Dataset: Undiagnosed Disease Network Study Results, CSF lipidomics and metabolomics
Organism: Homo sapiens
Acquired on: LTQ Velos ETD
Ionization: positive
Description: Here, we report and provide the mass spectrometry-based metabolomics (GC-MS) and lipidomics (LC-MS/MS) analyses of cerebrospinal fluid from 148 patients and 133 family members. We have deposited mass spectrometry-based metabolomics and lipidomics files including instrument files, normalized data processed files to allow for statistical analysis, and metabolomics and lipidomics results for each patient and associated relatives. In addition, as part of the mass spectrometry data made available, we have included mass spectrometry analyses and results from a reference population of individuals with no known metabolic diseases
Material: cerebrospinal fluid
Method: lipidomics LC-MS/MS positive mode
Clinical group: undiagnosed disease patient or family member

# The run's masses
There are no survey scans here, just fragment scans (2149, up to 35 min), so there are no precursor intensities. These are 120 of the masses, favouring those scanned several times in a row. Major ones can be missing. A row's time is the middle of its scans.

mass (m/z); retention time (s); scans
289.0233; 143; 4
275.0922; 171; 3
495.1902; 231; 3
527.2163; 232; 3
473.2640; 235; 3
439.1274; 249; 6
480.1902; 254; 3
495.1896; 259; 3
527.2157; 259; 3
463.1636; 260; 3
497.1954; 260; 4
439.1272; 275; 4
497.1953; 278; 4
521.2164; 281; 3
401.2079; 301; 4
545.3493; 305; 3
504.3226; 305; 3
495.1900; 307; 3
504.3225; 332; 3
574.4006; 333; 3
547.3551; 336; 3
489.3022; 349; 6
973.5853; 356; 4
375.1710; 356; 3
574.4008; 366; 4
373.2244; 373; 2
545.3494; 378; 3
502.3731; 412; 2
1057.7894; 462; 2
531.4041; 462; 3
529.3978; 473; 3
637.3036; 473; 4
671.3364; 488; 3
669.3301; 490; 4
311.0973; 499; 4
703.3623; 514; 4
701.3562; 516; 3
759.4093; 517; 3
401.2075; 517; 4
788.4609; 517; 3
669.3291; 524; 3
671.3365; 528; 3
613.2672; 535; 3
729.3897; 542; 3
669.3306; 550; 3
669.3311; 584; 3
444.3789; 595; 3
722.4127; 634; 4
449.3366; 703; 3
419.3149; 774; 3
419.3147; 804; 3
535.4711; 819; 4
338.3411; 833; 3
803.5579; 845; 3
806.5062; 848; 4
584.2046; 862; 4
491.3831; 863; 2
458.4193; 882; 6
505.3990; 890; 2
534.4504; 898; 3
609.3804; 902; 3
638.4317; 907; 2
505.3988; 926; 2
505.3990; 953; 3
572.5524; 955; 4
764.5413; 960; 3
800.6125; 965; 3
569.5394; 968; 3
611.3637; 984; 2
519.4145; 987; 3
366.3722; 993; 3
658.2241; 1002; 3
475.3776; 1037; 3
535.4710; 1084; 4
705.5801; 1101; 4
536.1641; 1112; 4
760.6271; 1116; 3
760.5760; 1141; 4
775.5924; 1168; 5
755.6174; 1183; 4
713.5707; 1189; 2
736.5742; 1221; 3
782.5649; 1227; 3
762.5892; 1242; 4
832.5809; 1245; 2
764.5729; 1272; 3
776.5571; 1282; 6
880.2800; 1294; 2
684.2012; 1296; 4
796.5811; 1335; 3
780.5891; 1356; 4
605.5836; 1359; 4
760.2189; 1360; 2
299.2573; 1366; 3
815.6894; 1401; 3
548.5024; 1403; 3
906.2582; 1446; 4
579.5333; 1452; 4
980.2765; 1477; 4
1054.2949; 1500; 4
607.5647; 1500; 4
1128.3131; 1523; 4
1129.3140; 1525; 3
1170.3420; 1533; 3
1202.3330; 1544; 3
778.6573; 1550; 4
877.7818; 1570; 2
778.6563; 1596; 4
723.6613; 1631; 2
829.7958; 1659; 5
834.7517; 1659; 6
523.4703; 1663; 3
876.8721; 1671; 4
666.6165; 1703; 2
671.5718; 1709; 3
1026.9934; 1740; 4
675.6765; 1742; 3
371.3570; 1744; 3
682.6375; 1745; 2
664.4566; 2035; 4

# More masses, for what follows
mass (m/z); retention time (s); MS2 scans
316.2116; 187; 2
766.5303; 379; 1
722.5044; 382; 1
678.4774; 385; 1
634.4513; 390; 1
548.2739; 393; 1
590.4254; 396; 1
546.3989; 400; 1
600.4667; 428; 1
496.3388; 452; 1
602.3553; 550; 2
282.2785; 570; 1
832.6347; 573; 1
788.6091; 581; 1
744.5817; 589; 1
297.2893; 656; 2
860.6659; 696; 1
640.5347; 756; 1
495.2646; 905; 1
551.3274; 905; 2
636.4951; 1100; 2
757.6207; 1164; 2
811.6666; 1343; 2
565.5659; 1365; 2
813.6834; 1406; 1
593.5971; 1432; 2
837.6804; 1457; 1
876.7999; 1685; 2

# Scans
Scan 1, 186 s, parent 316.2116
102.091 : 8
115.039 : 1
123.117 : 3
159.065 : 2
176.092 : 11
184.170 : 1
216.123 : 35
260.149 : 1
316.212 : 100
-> [M+H]+ of C16H29NO5; best candidate, uncertain: COC(=O)CCC(=O)OCCN1C(C)(C)CC(O)CC1(C)C. Estimated probability 0.64.
Chance of each structure for C16H29NO5 [M+H]+: 0.64 COC(=O)CCC(=O)OCCN1C(C)(C)CC(O)CC1(C)C; 0.06 C=C(CC(=O)OC)OOCCN1C(C)(C)CC(O)CC1(C)C; 0.03 COC(=O)CCC(=O)OCCN1C(C)(C)CCC(O)C1(C)C; 0.27 something else
Fragment ions: 102.091 C5H12NO+; 123.117 C9H15+; 159.065 C7H11O4+; 176.092 C7H14NO4+; 216.123 C10H18NO4+; 316.212 C16H30NO5+ (precursor)

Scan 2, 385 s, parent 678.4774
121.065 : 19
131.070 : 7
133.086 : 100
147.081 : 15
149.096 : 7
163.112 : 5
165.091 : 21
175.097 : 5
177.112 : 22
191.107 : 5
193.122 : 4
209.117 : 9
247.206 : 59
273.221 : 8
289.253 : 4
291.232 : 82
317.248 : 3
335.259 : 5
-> Tentatively CCCCCCCCCc1ccc(OCCOCCOCCOCCOCCOCCOCCOCCOCCOCCO)cc1 or a related isomer (C35H64O11, [M+NH4]+). Estimated probability 0.53.
Chance of each structure for C35H64O11 [M+NH4]+: 0.34 CCCCCCCCCc1ccc(OCCOCCOCCOCCOCCOCCOCCOCCOCCOCCO)cc1; 0.06 CC(C)CC(C)CC(C)c1ccc(OCCOCCOCCOCCOCCOCCOCCOCCOCCOCCO)cc1; 0.06 CCC(C)CCC(CC)c1ccc(OCCOCCOCCOCCOCCOCCOCCOCCOCCOCCO)cc1; 0.04 CCCCCCC(C)(C)c1ccc(OCCOCCOCCOCCOCCOCCOCCOCCOCCOCCO)cc1; 0.03 CC(C)CCCCCCc1ccc(OCCOCCOCCOCCOCCOCCOCCOCCOCCOCCO)cc1; 0.47 something else
Fragment ions: 121.065 C8H9O+; 131.070 C6H11O3+; 133.086 C6H13O3+; 147.081 C10H11O+; 149.096 C10H13O+; 163.112 C11H15O+; 165.091 C10H13O2+; 175.097 C8H15O4+; 177.112 C8H17O4+; 191.107 C12H15O2+; 193.122 C12H17O2+; 209.117 C12H17O3+; 247.206 C17H27O+; 273.221 C19H29O+; 291.232 C19H31O2+; 335.259 C21H35O3+

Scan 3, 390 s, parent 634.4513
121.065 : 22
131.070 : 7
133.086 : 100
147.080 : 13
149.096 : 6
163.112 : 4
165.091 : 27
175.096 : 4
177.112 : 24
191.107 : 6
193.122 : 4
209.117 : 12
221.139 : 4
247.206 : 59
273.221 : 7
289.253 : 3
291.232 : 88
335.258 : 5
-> [M+NH4]+ of C33H60O10; best candidate, uncertain: Nonoxynol-9, CCCCCCCCCc1ccc(OCCOCCOCCOCCOCCOCCOCCOCCOCCO)cc1. Estimated probability 0.52. Likely class: Phenol ethers.
Chance of each structure for C33H60O10 [M+NH4]+: 0.52 Nonoxynol-9, CCCCCCCCCc1ccc(OCCOCCOCCOCCOCCOCCOCCOCCOCCO)cc1; 0.07 CCC(C)CCC(CC)c1ccc(OCCOCCOCCOCCOCCOCCOCCOCCOCCO)cc1; 0.06 CCC(C)CC(C)(CC)c1ccc(OCCOCCOCCOCCOCCOCCOCCOCCOCCO)cc1; 0.05 CCCCCCC(C)(C)c1ccc(OCCOCCOCCOCCOCCOCCOCCOCCOCCO)cc1; 0.30 something else
Fragment ions: 121.065 C8H9O+; 131.070 C6H11O3+; 133.086 C6H13O3+; 147.080 C10H11O+; 149.096 C10H13O+; 165.091 C10H13O2+; 177.112 C8H17O4+; 191.107 C12H15O2+; 193.122 C12H17O2+; 209.117 C12H17O3+; 247.206 C17H27O+; 273.221 C19H29O+; 291.232 C19H31O2+; 335.258 C21H35O3+

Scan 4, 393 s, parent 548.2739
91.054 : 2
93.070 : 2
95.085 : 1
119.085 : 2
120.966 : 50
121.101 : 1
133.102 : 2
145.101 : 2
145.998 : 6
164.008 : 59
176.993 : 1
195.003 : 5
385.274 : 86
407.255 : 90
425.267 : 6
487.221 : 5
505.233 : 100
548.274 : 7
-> Tentatively the lipid LPE 22:6 (C27H44NO7P, [M+Na]+). Estimated probability 0.66.
Fragment ions: 145.998 C2H6NNaO3P+; 164.008 C2H8NNaO4P+; 195.003 C3H9NaO6P+; 385.274 C25H37O3+; 407.255 C25H36NaO3+; 487.221 C25H37NaO6P+ (loss of C2H7NO); 505.233 C25H39NaO7P+ (loss of C2H5N); 548.274 C27H44NNaO7P+ (precursor)

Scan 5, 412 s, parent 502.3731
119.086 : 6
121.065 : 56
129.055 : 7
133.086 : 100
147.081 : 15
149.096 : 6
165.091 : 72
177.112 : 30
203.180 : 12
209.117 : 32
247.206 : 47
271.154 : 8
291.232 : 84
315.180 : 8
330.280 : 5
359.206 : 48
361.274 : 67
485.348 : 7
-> Tentatively CCCCCCCCCc1ccc(OCCOCCOCCOCCOCCOCCO)cc1 or a related isomer (C27H48O7, [M+NH4]+). Estimated probability 0.51.
Chance of each structure for C27H48O7 [M+NH4]+: 0.21 CCCCCCCCCc1ccc(OCCOCCOCCOCCOCCOCCO)cc1; 0.09 CCCCCCC(C)(C)c1ccc(OCCOCCOCCOCCOCCOCCO)cc1; 0.70 something else
Fragment ions: 119.086 C9H11+; 121.065 C8H9O+; 129.055 C6H9O3+; 147.081 C10H11O+; 149.096 C10H13O+; 165.091 C10H13O2+; 203.180 C15H23+; 209.117 C12H17O3+; 247.206 C17H27O+; 271.154 C14H23O5+; 315.180 C16H27O6+; 359.206 C18H31O7+; 485.348 C27H49O7+ (loss of NH3)

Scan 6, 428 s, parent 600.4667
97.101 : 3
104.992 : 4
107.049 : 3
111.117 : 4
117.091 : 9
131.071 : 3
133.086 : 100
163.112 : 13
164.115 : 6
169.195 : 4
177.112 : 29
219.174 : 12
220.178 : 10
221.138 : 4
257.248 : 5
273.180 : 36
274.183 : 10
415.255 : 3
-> [M+NH4]+ of C30H62O10; probably Polidocanol, CCCCCCCCCCCCOCCOCCOCCOCCOCCOCCOCCOCCOCCO or a near isomer. Estimated probability 0.85.
Fragment ions: 117.091 C6H13O2+; 133.086 C6H13O3+; 163.112 C11H15O+; 169.195 C12H25+; 177.112 C8H17O4+; 219.174 C15H23O+; 257.248 C16H33O2+

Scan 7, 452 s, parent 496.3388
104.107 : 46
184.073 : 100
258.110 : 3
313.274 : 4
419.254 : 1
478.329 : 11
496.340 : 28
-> LPC 16:0, C24H50NO7P, [M+H]+; lysophosphatidylcholine by its class-specific fragments. Branching and the place of the chain on the backbone are not determined.
Fragment ions: 104.107 C5H14NO+; 184.073 C5H15NO4P+; 478.329 C24H49NO6P+ (loss of H2O); 496.340 C24H51NO7P+ (precursor)

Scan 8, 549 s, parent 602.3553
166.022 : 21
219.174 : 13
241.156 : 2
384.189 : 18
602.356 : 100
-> [M+Na]+ of C34H49N3O5, probably Cn1c(=O)n(Cc2cc(C(C)(C)C)c(O)c(C(C)(C)C)c2)c(=O)n(Cc2cc(C(C)(C)C)c(O)c(C(C)(C)C)c2)c1=O. Estimated probability 0.77. Likely class: Benzene and substituted derivatives.
Chance of each structure for C34H49N3O5 [M+Na]+: 0.77 Cn1c(=O)n(Cc2cc(C(C)(C)C)c(O)c(C(C)(C)C)c2)c(=O)n(Cc2cc(C(C)(C)C)c(O)c(C(C)(C)C)c2)c1=O; 0.23 something else
Fragment ions: 166.022 C4H5N3NaO3+; 219.174 C15H23O+ from *Cc1cc(C(C)(C)C)c(O)c(C(C)(C)C)c1; 241.156 C15H22NaO+; 384.189 C19H27N3NaO4+; 602.356 C34H49N3NaO5+ (precursor)

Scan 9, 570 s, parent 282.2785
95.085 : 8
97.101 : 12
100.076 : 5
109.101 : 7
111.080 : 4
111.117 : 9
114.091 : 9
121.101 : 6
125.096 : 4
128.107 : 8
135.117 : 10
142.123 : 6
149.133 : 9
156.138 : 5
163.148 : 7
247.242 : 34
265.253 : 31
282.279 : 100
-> Lipid FA 18:1 amide (C18H35NO, [M+H]+), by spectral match. The chain is known only by its carbons and double bonds. Class: fatty acid amide.
Fragment ions: 95.085 C7H11+; 97.101 C7H13+; 100.076 C5H10NO+; 109.101 C8H13+; 111.080 C7H11O+; 111.117 C8H15+; 114.091 C6H12NO+; 121.101 C9H13+; 125.096 C8H13O+; 128.107 C7H14NO+; 135.117 C10H15+; 142.123 C8H16NO+; 149.133 C11H17+; 156.138 C9H18NO+; 247.242 C18H31+ (loss of H2O + NH3); 265.253 C18H33O+ (loss of NH3); 282.279 C18H36NO+ (precursor)

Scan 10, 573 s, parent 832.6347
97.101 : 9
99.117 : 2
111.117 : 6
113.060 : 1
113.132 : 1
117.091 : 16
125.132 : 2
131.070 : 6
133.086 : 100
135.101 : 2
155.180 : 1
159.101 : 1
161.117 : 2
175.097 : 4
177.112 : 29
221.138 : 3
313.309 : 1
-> Tentatively CCCCCCCCCCCCCCCCOCCOCCOCCOCCOCCOCCOCCOCCOCCOCCOCCOCCOCCO or a related isomer (C42H86O14, [M+NH4]+). Estimated probability 0.56.
Fragment ions: 97.101 C7H13+; 111.117 C8H15+; 117.091 C6H13O2+; 131.070 C6H11O3+; 133.086 C6H13O3+; 177.112 C8H17O4+

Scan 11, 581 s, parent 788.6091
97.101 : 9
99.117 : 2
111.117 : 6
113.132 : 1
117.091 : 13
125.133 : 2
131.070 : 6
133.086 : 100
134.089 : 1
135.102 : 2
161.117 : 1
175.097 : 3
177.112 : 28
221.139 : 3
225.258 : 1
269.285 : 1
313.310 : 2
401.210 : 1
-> Tentatively CCCCCCCCCCCCCCCCOCCOCCOCCOCCOCCOCCOCCOCCOCCOCCOCCOCCO or a related isomer (C40H82O13, [M+NH4]+). Estimated probability 0.58. Likely class: Organooxygen compounds.
Fragment ions: 97.101 C7H13+; 111.117 C8H15+; 117.091 C6H13O2+; 131.070 C6H11O3+; 133.086 C6H13O3+; 177.112 C8H17O4+

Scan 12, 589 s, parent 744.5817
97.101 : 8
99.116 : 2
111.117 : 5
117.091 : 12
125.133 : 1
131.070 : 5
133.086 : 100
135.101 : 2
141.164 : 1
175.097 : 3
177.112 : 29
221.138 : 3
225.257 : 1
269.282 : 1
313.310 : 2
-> Tentatively CCCCCCCCCCCCCCCCOCCOCCOCCOCCOCCOCCOCCOCCOCCOCCOCCO or a related isomer (C38H78O12, [M+NH4]+). Estimated probability 0.62. Likely class: Organooxygen compounds.
Fragment ions: 97.101 C7H13+; 111.117 C8H15+; 117.091 C6H13O2+; 131.070 C6H11O3+; 133.086 C6H13O3+; 177.112 C8H17O4+

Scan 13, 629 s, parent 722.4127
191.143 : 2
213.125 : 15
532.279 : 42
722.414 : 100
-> [M+Na]+ of C42H57N3O6; best candidate, uncertain: Antioxidant TH-1790, Cc1cc(C(C)(C)C)c(O)c(C)c1Cn1c(=O)n(Cc2c(C)cc(C(C)(C)C)c(O)c2C)c(=O)n(Cc2c(C)cc(C(C)(C)C)c(O)c2C)c1=O. Estimated probability 0.57. Likely class: Benzene and substituted derivatives.
Chance of each structure for C42H57N3O6 [M+Na]+: 0.57 Antioxidant TH-1790, Cc1cc(C(C)(C)C)c(O)c(C)c1Cn1c(=O)n(Cc2c(C)cc(C(C)(C)C)c(O)c2C)c(=O)n(Cc2c(C)cc(C(C)(C)C)c(O)c2C)c1=O; 0.04 CCc1cc(Cn2c(=O)n(Cc3cc(CC)c(O)c(C(C)(C)C)c3)c(=O)n(Cc3cc(CC)c(O)c(C(C)(C)C)c3)c2=O)cc(C(C)(C)C)c1O; 0.04 CC(C)c1cc(Cn2c(=O)n(Cc3cc(C(C)C)c(O)c(C(C)C)c3)c(=O)n(Cc3cc(C(C)C)c(O)c(C(C)C)c3)c2=O)cc(C(C)C)c1O; 0.35 something else
Fragment ions: 191.143 C13H19O+; 213.125 C13H18NaO+; 722.414 C42H57N3NaO6+ (precursor)

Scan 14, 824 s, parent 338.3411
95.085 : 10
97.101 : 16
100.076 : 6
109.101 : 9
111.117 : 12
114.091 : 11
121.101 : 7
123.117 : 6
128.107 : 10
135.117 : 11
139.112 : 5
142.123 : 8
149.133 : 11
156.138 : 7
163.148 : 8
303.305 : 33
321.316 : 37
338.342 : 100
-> Lipid FA 22:1 amide (C22H43NO, [M+H]+), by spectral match. The chain is known only by its carbons and double bonds. Compound class: fatty acid amide.
Fragment ions: 97.101 C7H13+; 109.101 C8H13+; 111.117 C8H15+; 114.091 C6H12NO+; 121.101 C9H13+; 123.117 C9H15+; 128.107 C7H14NO+; 135.117 C10H15+; 139.112 C9H15O+; 142.123 C8H16NO+; 149.133 C11H17+; 156.138 C9H18NO+; 163.148 C12H19+; 303.305 C22H39+ (loss of H2O + NH3); 321.316 C22H41O+ (loss of NH3); 338.342 C22H44NO+ (precursor)

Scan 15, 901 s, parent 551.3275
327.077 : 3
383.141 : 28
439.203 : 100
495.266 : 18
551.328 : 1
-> [M+H]+ of C34H47O4P; best candidate, uncertain: bis(2,4-ditert-butylphenyl) phenyl phosphate, CC(C)(C)c1ccc(OP(=O)(Oc2ccccc2)Oc2ccc(C(C)(C)C)cc2C(C)(C)C)c(C(C)(C)C)c1. Estimated probability 0.55. Likely class: Organic phosphoric acids and derivatives.
Chance of each structure for C34H47O4P [M+H]+: 0.55 bis(2,4-ditert-butylphenyl) phenyl phosphate, CC(C)(C)c1ccc(OP(=O)(Oc2ccccc2)Oc2ccc(C(C)(C)C)cc2C(C)(C)C)c(C(C)(C)C)c1; 0.45 something else
Fragment ions: 383.141 C22H24O4P+; 439.203 C26H32O4P+; 495.266 C30H40O4P+ (loss of C4H8); 551.328 C34H48O4P+ (precursor)

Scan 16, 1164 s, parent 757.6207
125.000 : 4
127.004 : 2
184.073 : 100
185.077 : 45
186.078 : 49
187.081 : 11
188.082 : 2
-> [M+H]+ of SM 38:2;O2, C43H85N2O6P (rule-based lipid annotation). Only the total of carbons and double bonds is known.
Fragment ions: 125.000 C2H6O4P+; 184.073 C5H15NO4P+

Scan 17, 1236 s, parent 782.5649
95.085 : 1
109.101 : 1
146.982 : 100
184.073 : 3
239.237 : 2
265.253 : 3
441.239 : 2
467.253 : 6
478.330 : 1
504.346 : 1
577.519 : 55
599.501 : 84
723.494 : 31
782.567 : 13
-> Lipid PC 34:1 (C42H82NO8P, [M+Na]+); chains and positions are not fixed. Estimated probability 0.97.
Fragment ions: 146.982 C2H5NaO4P+; 467.253 C23H41NaO6P+; 723.494 C39H73NaO8P+ (loss of C3H9N); 782.567 C42H82NNaO8P+ (precursor)

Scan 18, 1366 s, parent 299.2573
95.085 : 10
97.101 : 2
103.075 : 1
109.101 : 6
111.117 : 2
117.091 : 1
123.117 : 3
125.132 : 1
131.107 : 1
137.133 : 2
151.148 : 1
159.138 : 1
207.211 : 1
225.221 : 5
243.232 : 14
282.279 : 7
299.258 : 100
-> Tentatively the lipid MG 15:0 (C18H36O4, [M+H-H2O]+). Estimated probability 0.64.
Fragment ions: 95.085 C7H11+; 97.101 C7H13+; 103.075 C5H11O2+; 109.101 C8H13+; 111.117 C8H15+; 117.091 C6H13O2+; 123.117 C9H15+; 125.132 C9H17+; 131.107 C7H15O2+; 137.133 C10H17+; 151.148 C11H19+; 159.138 C9H19O2+; 207.211 C15H27+ (loss of C3H8O3); 225.221 C15H29O+ (loss of C3H6O2); 243.232 C15H31O2+ (loss of C3H4O); 299.258 C18H35O3+ (precursor)

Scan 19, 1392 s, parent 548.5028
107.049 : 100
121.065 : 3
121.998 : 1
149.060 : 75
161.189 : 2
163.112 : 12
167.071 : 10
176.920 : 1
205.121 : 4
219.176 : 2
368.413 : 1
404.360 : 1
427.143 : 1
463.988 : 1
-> [M+NH4]+ of C35H62O3; probably Irganox 1076, CCCCCCCCCCCCCCCCCCOC(=O)CCc1cc(C(C)(C)C)c(O)c(C(C)(C)C)c1 or a near isomer. Estimated probability 0.82. Likely class: Fatty Acyls.
Fragment ions: 107.049 C7H7O+; 149.060 C9H9O2+; 163.112 C11H15O+; 167.071 C9H11O3+; 205.121 C13H17O2+

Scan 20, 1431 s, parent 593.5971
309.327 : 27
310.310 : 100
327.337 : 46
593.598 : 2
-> [M+H]+ of C38H76N2O2; probably CCCCCCCCCCCCCCCCCC(=O)NCCNC(=O)CCCCCCCCCCCCCCCCC or a near isomer. Estimated probability 0.75. Likely class: Fatty Acyls.
Fragment ions: 309.327 C20H41N2+; 310.310 C20H40NO+; 327.337 C20H43N2O+; 593.598 C38H77N2O2+ (precursor)

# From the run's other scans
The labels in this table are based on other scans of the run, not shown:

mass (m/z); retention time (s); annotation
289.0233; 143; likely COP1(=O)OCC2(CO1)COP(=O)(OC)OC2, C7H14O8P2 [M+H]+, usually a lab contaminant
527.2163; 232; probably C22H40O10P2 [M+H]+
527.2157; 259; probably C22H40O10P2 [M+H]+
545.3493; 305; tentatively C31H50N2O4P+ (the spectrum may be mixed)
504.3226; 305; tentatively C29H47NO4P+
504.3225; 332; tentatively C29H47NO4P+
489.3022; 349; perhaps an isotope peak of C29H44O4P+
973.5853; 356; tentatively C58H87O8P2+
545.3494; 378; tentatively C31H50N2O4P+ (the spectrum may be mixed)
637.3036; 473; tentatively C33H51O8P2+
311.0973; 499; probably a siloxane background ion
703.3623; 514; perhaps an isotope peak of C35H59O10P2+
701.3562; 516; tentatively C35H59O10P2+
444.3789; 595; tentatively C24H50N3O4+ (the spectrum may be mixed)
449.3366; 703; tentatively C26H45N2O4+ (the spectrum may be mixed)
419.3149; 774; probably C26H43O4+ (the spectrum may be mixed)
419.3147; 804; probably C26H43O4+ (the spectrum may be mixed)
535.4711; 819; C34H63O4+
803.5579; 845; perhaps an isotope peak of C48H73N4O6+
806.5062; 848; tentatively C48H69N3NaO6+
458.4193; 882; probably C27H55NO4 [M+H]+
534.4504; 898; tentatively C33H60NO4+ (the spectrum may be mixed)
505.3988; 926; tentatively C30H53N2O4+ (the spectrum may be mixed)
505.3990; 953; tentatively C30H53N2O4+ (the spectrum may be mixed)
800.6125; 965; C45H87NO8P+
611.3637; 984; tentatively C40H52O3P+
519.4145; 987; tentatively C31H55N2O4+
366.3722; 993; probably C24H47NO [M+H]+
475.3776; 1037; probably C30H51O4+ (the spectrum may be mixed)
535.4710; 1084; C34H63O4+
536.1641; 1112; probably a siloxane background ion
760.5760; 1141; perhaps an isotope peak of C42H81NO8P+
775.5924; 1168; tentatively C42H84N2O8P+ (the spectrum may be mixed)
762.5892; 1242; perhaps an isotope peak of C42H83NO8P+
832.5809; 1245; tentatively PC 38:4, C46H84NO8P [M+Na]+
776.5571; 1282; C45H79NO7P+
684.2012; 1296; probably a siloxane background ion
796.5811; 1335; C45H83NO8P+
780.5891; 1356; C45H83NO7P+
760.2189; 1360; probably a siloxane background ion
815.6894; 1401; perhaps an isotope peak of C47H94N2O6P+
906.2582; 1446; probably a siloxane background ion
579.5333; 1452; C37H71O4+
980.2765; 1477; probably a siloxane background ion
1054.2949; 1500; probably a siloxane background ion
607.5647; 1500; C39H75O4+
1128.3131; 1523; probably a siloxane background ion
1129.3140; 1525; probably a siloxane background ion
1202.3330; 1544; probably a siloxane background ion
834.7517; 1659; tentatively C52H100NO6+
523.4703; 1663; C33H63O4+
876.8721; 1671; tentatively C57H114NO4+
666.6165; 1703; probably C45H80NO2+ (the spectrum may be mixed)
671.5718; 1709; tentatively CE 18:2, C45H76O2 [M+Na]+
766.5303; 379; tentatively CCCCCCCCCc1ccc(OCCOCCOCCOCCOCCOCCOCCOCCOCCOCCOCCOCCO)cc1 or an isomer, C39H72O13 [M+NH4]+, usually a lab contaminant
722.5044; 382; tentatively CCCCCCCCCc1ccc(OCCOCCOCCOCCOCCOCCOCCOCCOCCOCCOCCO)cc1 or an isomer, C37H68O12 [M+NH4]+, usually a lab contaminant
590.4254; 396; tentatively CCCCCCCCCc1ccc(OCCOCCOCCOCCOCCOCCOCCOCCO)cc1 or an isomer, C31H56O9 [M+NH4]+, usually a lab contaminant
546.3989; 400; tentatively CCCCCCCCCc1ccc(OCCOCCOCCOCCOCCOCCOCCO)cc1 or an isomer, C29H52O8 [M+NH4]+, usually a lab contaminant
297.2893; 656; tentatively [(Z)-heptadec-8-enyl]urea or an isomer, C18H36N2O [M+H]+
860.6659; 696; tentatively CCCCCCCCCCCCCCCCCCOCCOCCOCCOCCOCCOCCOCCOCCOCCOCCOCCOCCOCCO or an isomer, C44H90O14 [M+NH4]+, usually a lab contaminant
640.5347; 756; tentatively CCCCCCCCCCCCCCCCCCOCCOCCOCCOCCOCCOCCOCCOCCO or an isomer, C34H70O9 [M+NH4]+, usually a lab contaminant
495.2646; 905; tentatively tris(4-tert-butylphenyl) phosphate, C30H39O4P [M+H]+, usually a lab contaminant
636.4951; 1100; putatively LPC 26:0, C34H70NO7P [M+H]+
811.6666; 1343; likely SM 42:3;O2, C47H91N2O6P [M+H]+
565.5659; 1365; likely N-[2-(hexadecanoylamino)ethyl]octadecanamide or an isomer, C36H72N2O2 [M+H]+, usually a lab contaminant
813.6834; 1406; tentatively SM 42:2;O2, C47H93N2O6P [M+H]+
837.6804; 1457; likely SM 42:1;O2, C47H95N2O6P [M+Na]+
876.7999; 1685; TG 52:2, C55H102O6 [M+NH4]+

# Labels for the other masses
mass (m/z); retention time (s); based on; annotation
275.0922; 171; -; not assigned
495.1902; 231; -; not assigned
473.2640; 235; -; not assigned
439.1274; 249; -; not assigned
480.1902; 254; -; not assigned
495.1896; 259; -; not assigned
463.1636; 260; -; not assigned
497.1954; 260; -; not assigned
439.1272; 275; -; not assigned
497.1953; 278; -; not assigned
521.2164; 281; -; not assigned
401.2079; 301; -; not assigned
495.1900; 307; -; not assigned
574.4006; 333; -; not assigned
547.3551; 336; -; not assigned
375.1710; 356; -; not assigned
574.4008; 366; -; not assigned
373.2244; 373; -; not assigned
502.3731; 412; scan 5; tentatively CCCCCCCCCc1ccc(OCCOCCOCCOCCOCCOCCO)cc1 or an isomer, C27H48O7 [M+NH4]+, usually a lab contaminant
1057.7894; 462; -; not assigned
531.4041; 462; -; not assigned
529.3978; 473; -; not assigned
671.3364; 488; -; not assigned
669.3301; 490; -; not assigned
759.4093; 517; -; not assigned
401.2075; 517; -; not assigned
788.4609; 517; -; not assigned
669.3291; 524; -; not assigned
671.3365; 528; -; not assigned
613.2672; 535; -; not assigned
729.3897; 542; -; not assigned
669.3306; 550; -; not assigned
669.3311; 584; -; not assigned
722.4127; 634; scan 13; tentatively Antioxidant TH-1790, C42H57N3O6 [M+Na]+, usually a lab contaminant
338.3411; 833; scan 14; putatively FA 22:1 amide, C22H43NO [M+H]+, usually a lab contaminant
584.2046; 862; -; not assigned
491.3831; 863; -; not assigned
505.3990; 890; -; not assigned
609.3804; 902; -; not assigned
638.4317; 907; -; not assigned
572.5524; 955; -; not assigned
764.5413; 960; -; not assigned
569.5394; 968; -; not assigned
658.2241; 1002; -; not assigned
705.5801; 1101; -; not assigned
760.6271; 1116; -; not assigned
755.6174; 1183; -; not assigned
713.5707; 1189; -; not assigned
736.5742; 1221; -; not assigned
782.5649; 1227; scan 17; PC 34:1, C42H82NO8P [M+Na]+
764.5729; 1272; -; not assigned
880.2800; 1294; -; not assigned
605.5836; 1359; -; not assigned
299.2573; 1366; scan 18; tentatively MG 15:0, C18H36O4 [M+H-H2O]+
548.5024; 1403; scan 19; likely Irganox 1076 or an isomer, C35H62O3 [M+NH4]+, usually a lab contaminant
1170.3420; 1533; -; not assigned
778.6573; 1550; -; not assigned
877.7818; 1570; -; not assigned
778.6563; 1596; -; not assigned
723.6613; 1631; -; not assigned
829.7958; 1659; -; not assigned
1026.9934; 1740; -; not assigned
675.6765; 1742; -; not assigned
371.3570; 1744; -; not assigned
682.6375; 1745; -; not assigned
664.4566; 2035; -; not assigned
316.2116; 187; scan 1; tentatively COC(=O)CCC(=O)OCCN1C(C)(C)CC(O)CC1(C)C, C16H29NO5 [M+H]+, usually a lab contaminant
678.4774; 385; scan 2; tentatively CCCCCCCCCc1ccc(OCCOCCOCCOCCOCCOCCOCCOCCOCCOCCO)cc1 or an isomer, C35H64O11 [M+NH4]+, usually a lab contaminant
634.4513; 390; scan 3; tentatively Nonoxynol-9, C33H60O10 [M+NH4]+, usually a lab contaminant
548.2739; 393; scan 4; tentatively LPE 22:6, C27H44NO7P [M+Na]+
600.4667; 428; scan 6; likely Polidocanol or an isomer, C30H62O10 [M+NH4]+, usually a lab contaminant
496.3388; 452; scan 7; LPC 16:0, C24H50NO7P [M+H]+
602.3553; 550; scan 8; likely Cn1c(=O)n(Cc2cc(C(C)(C)C)c(O)c(C(C)(C)C)c2)c(=O)n(Cc2cc(C(C)(C)C)c(O)c(C(C)(C)C)c2)c1=O, C34H49N3O5 [M+Na]+, usually a lab contaminant
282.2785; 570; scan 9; putatively FA 18:1 amide, C18H35NO [M+H]+, usually a lab contaminant
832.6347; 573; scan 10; tentatively CCCCCCCCCCCCCCCCOCCOCCOCCOCCOCCOCCOCCOCCOCCOCCOCCOCCOCCO or an isomer, C42H86O14 [M+NH4]+, usually a lab contaminant
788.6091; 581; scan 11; tentatively CCCCCCCCCCCCCCCCOCCOCCOCCOCCOCCOCCOCCOCCOCCOCCOCCOCCO or an isomer, C40H82O13 [M+NH4]+, usually a lab contaminant
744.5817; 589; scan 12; tentatively CCCCCCCCCCCCCCCCOCCOCCOCCOCCOCCOCCOCCOCCOCCOCCOCCO or an isomer, C38H78O12 [M+NH4]+, usually a lab contaminant
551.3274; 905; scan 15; tentatively bis(2,4-ditert-butylphenyl) phenyl phosphate, C34H47O4P [M+H]+, usually a lab contaminant
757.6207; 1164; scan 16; SM 38:2;O2, C43H85N2O6P [M+H]+
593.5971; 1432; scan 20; likely CCCCCCCCCCCCCCCCCC(=O)NCCNC(=O)CCCCCCCCCCCCCCCCC or an isomer, C38H76N2O2 [M+H]+, usually a lab contaminant

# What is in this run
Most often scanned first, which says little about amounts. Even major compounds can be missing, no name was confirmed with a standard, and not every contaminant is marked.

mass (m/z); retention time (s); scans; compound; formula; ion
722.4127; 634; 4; tentatively Antioxidant TH-1790, usually a lab contaminant; C42H57N3O6; [M+Na]+
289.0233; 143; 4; likely COP1(=O)OCC2(CO1)COP(=O)(OC)OC2, usually a lab contaminant; C7H14O8P2; [M+H]+
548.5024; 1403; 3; likely Irganox 1076 or an isomer, usually a lab contaminant; C35H62O3; [M+NH4]+
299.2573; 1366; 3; tentatively MG 15:0; C18H36O4; [M+H-H2O]+
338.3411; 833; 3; putatively FA 22:1 amide, usually a lab contaminant; C22H43NO; [M+H]+
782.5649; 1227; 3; PC 34:1; C42H82NO8P; [M+Na]+
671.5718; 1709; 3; tentatively CE 18:2; C45H76O2; [M+Na]+
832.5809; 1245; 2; tentatively PC 38:4; C46H84NO8P; [M+Na]+
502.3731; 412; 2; tentatively CCCCCCCCCc1ccc(OCCOCCOCCOCCOCCOCCO)cc1 or an isomer, usually a lab contaminant; C27H48O7; [M+NH4]+
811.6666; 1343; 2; likely SM 42:3;O2; C47H91N2O6P; [M+H]+
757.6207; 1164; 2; SM 38:2;O2; C43H85N2O6P; [M+H]+
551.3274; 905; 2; tentatively bis(2,4-ditert-butylphenyl) phenyl phosphate, usually a lab contaminant; C34H47O4P; [M+H]+
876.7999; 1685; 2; TG 52:2; C55H102O6; [M+NH4]+
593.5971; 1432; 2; likely CCCCCCCCCCCCCCCCCC(=O)NCCNC(=O)CCCCCCCCCCCCCCCCC or an isomer, usually a lab contaminant; C38H76N2O2; [M+H]+
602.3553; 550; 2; likely Cn1c(=O)n(Cc2cc(C(C)(C)C)c(O)c(C(C)(C)C)c2)c(=O)n(Cc2cc(C(C)(C)C)c(O)c(C(C)(C)C)c2)c1=O, usually a lab contaminant; C34H49N3O5; [M+Na]+
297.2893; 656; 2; tentatively [(Z)-heptadec-8-enyl]urea or an isomer; C18H36N2O; [M+H]+
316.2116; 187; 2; tentatively COC(=O)CCC(=O)OCCN1C(C)(C)CC(O)CC1(C)C, usually a lab contaminant; C16H29NO5; [M+H]+
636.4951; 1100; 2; putatively LPC 26:0; C34H70NO7P; [M+H]+
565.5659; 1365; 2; likely N-[2-(hexadecanoylamino)ethyl]octadecanamide or an isomer, usually a lab contaminant; C36H72N2O2; [M+H]+
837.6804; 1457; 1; likely SM 42:1;O2; C47H95N2O6P; [M+Na]+
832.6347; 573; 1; tentatively CCCCCCCCCCCCCCCCOCCOCCOCCOCCOCCOCCOCCOCCOCCOCCOCCOCCOCCO or an isomer, usually a lab contaminant; C42H86O14; [M+NH4]+
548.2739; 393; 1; tentatively LPE 22:6; C27H44NO7P; [M+Na]+
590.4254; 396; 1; tentatively CCCCCCCCCc1ccc(OCCOCCOCCOCCOCCOCCOCCOCCO)cc1 or an isomer, usually a lab contaminant; C31H56O9; [M+NH4]+
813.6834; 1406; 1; tentatively SM 42:2;O2; C47H93N2O6P; [M+H]+
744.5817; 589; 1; tentatively CCCCCCCCCCCCCCCCOCCOCCOCCOCCOCCOCCOCCOCCOCCOCCOCCO or an isomer, usually a lab contaminant; C38H78O12; [M+NH4]+
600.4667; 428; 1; likely Polidocanol or an isomer, usually a lab contaminant; C30H62O10; [M+NH4]+
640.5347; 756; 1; tentatively CCCCCCCCCCCCCCCCCCOCCOCCOCCOCCOCCOCCOCCOCCO or an isomer, usually a lab contaminant; C34H70O9; [M+NH4]+
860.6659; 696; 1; tentatively CCCCCCCCCCCCCCCCCCOCCOCCOCCOCCOCCOCCOCCOCCOCCOCCOCCOCCOCCO or an isomer, usually a lab contaminant; C44H90O14; [M+NH4]+
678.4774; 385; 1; tentatively CCCCCCCCCc1ccc(OCCOCCOCCOCCOCCOCCOCCOCCOCCOCCO)cc1 or an isomer, usually a lab contaminant; C35H64O11; [M+NH4]+
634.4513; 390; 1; tentatively Nonoxynol-9, usually a lab contaminant; C33H60O10; [M+NH4]+
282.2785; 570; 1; putatively FA 18:1 amide, usually a lab contaminant; C18H35NO; [M+H]+
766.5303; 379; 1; tentatively CCCCCCCCCc1ccc(OCCOCCOCCOCCOCCOCCOCCOCCOCCOCCOCCOCCO)cc1 or an isomer, usually a lab contaminant; C39H72O13; [M+NH4]+
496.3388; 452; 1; LPC 16:0; C24H50NO7P; [M+H]+
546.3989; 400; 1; tentatively CCCCCCCCCc1ccc(OCCOCCOCCOCCOCCOCCOCCO)cc1 or an isomer, usually a lab contaminant; C29H52O8; [M+NH4]+
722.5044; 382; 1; tentatively CCCCCCCCCc1ccc(OCCOCCOCCOCCOCCOCCOCCOCCOCCOCCOCCO)cc1 or an isomer, usually a lab contaminant; C37H68O12; [M+NH4]+
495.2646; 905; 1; tentatively tris(4-tert-butylphenyl) phosphate, usually a lab contaminant; C30H39O4P; [M+H]+
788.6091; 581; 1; tentatively CCCCCCCCCCCCCCCCOCCOCCOCCOCCOCCOCCOCCOCCOCCOCCOCCOCCO or an isomer, usually a lab contaminant; C40H82O13; [M+NH4]+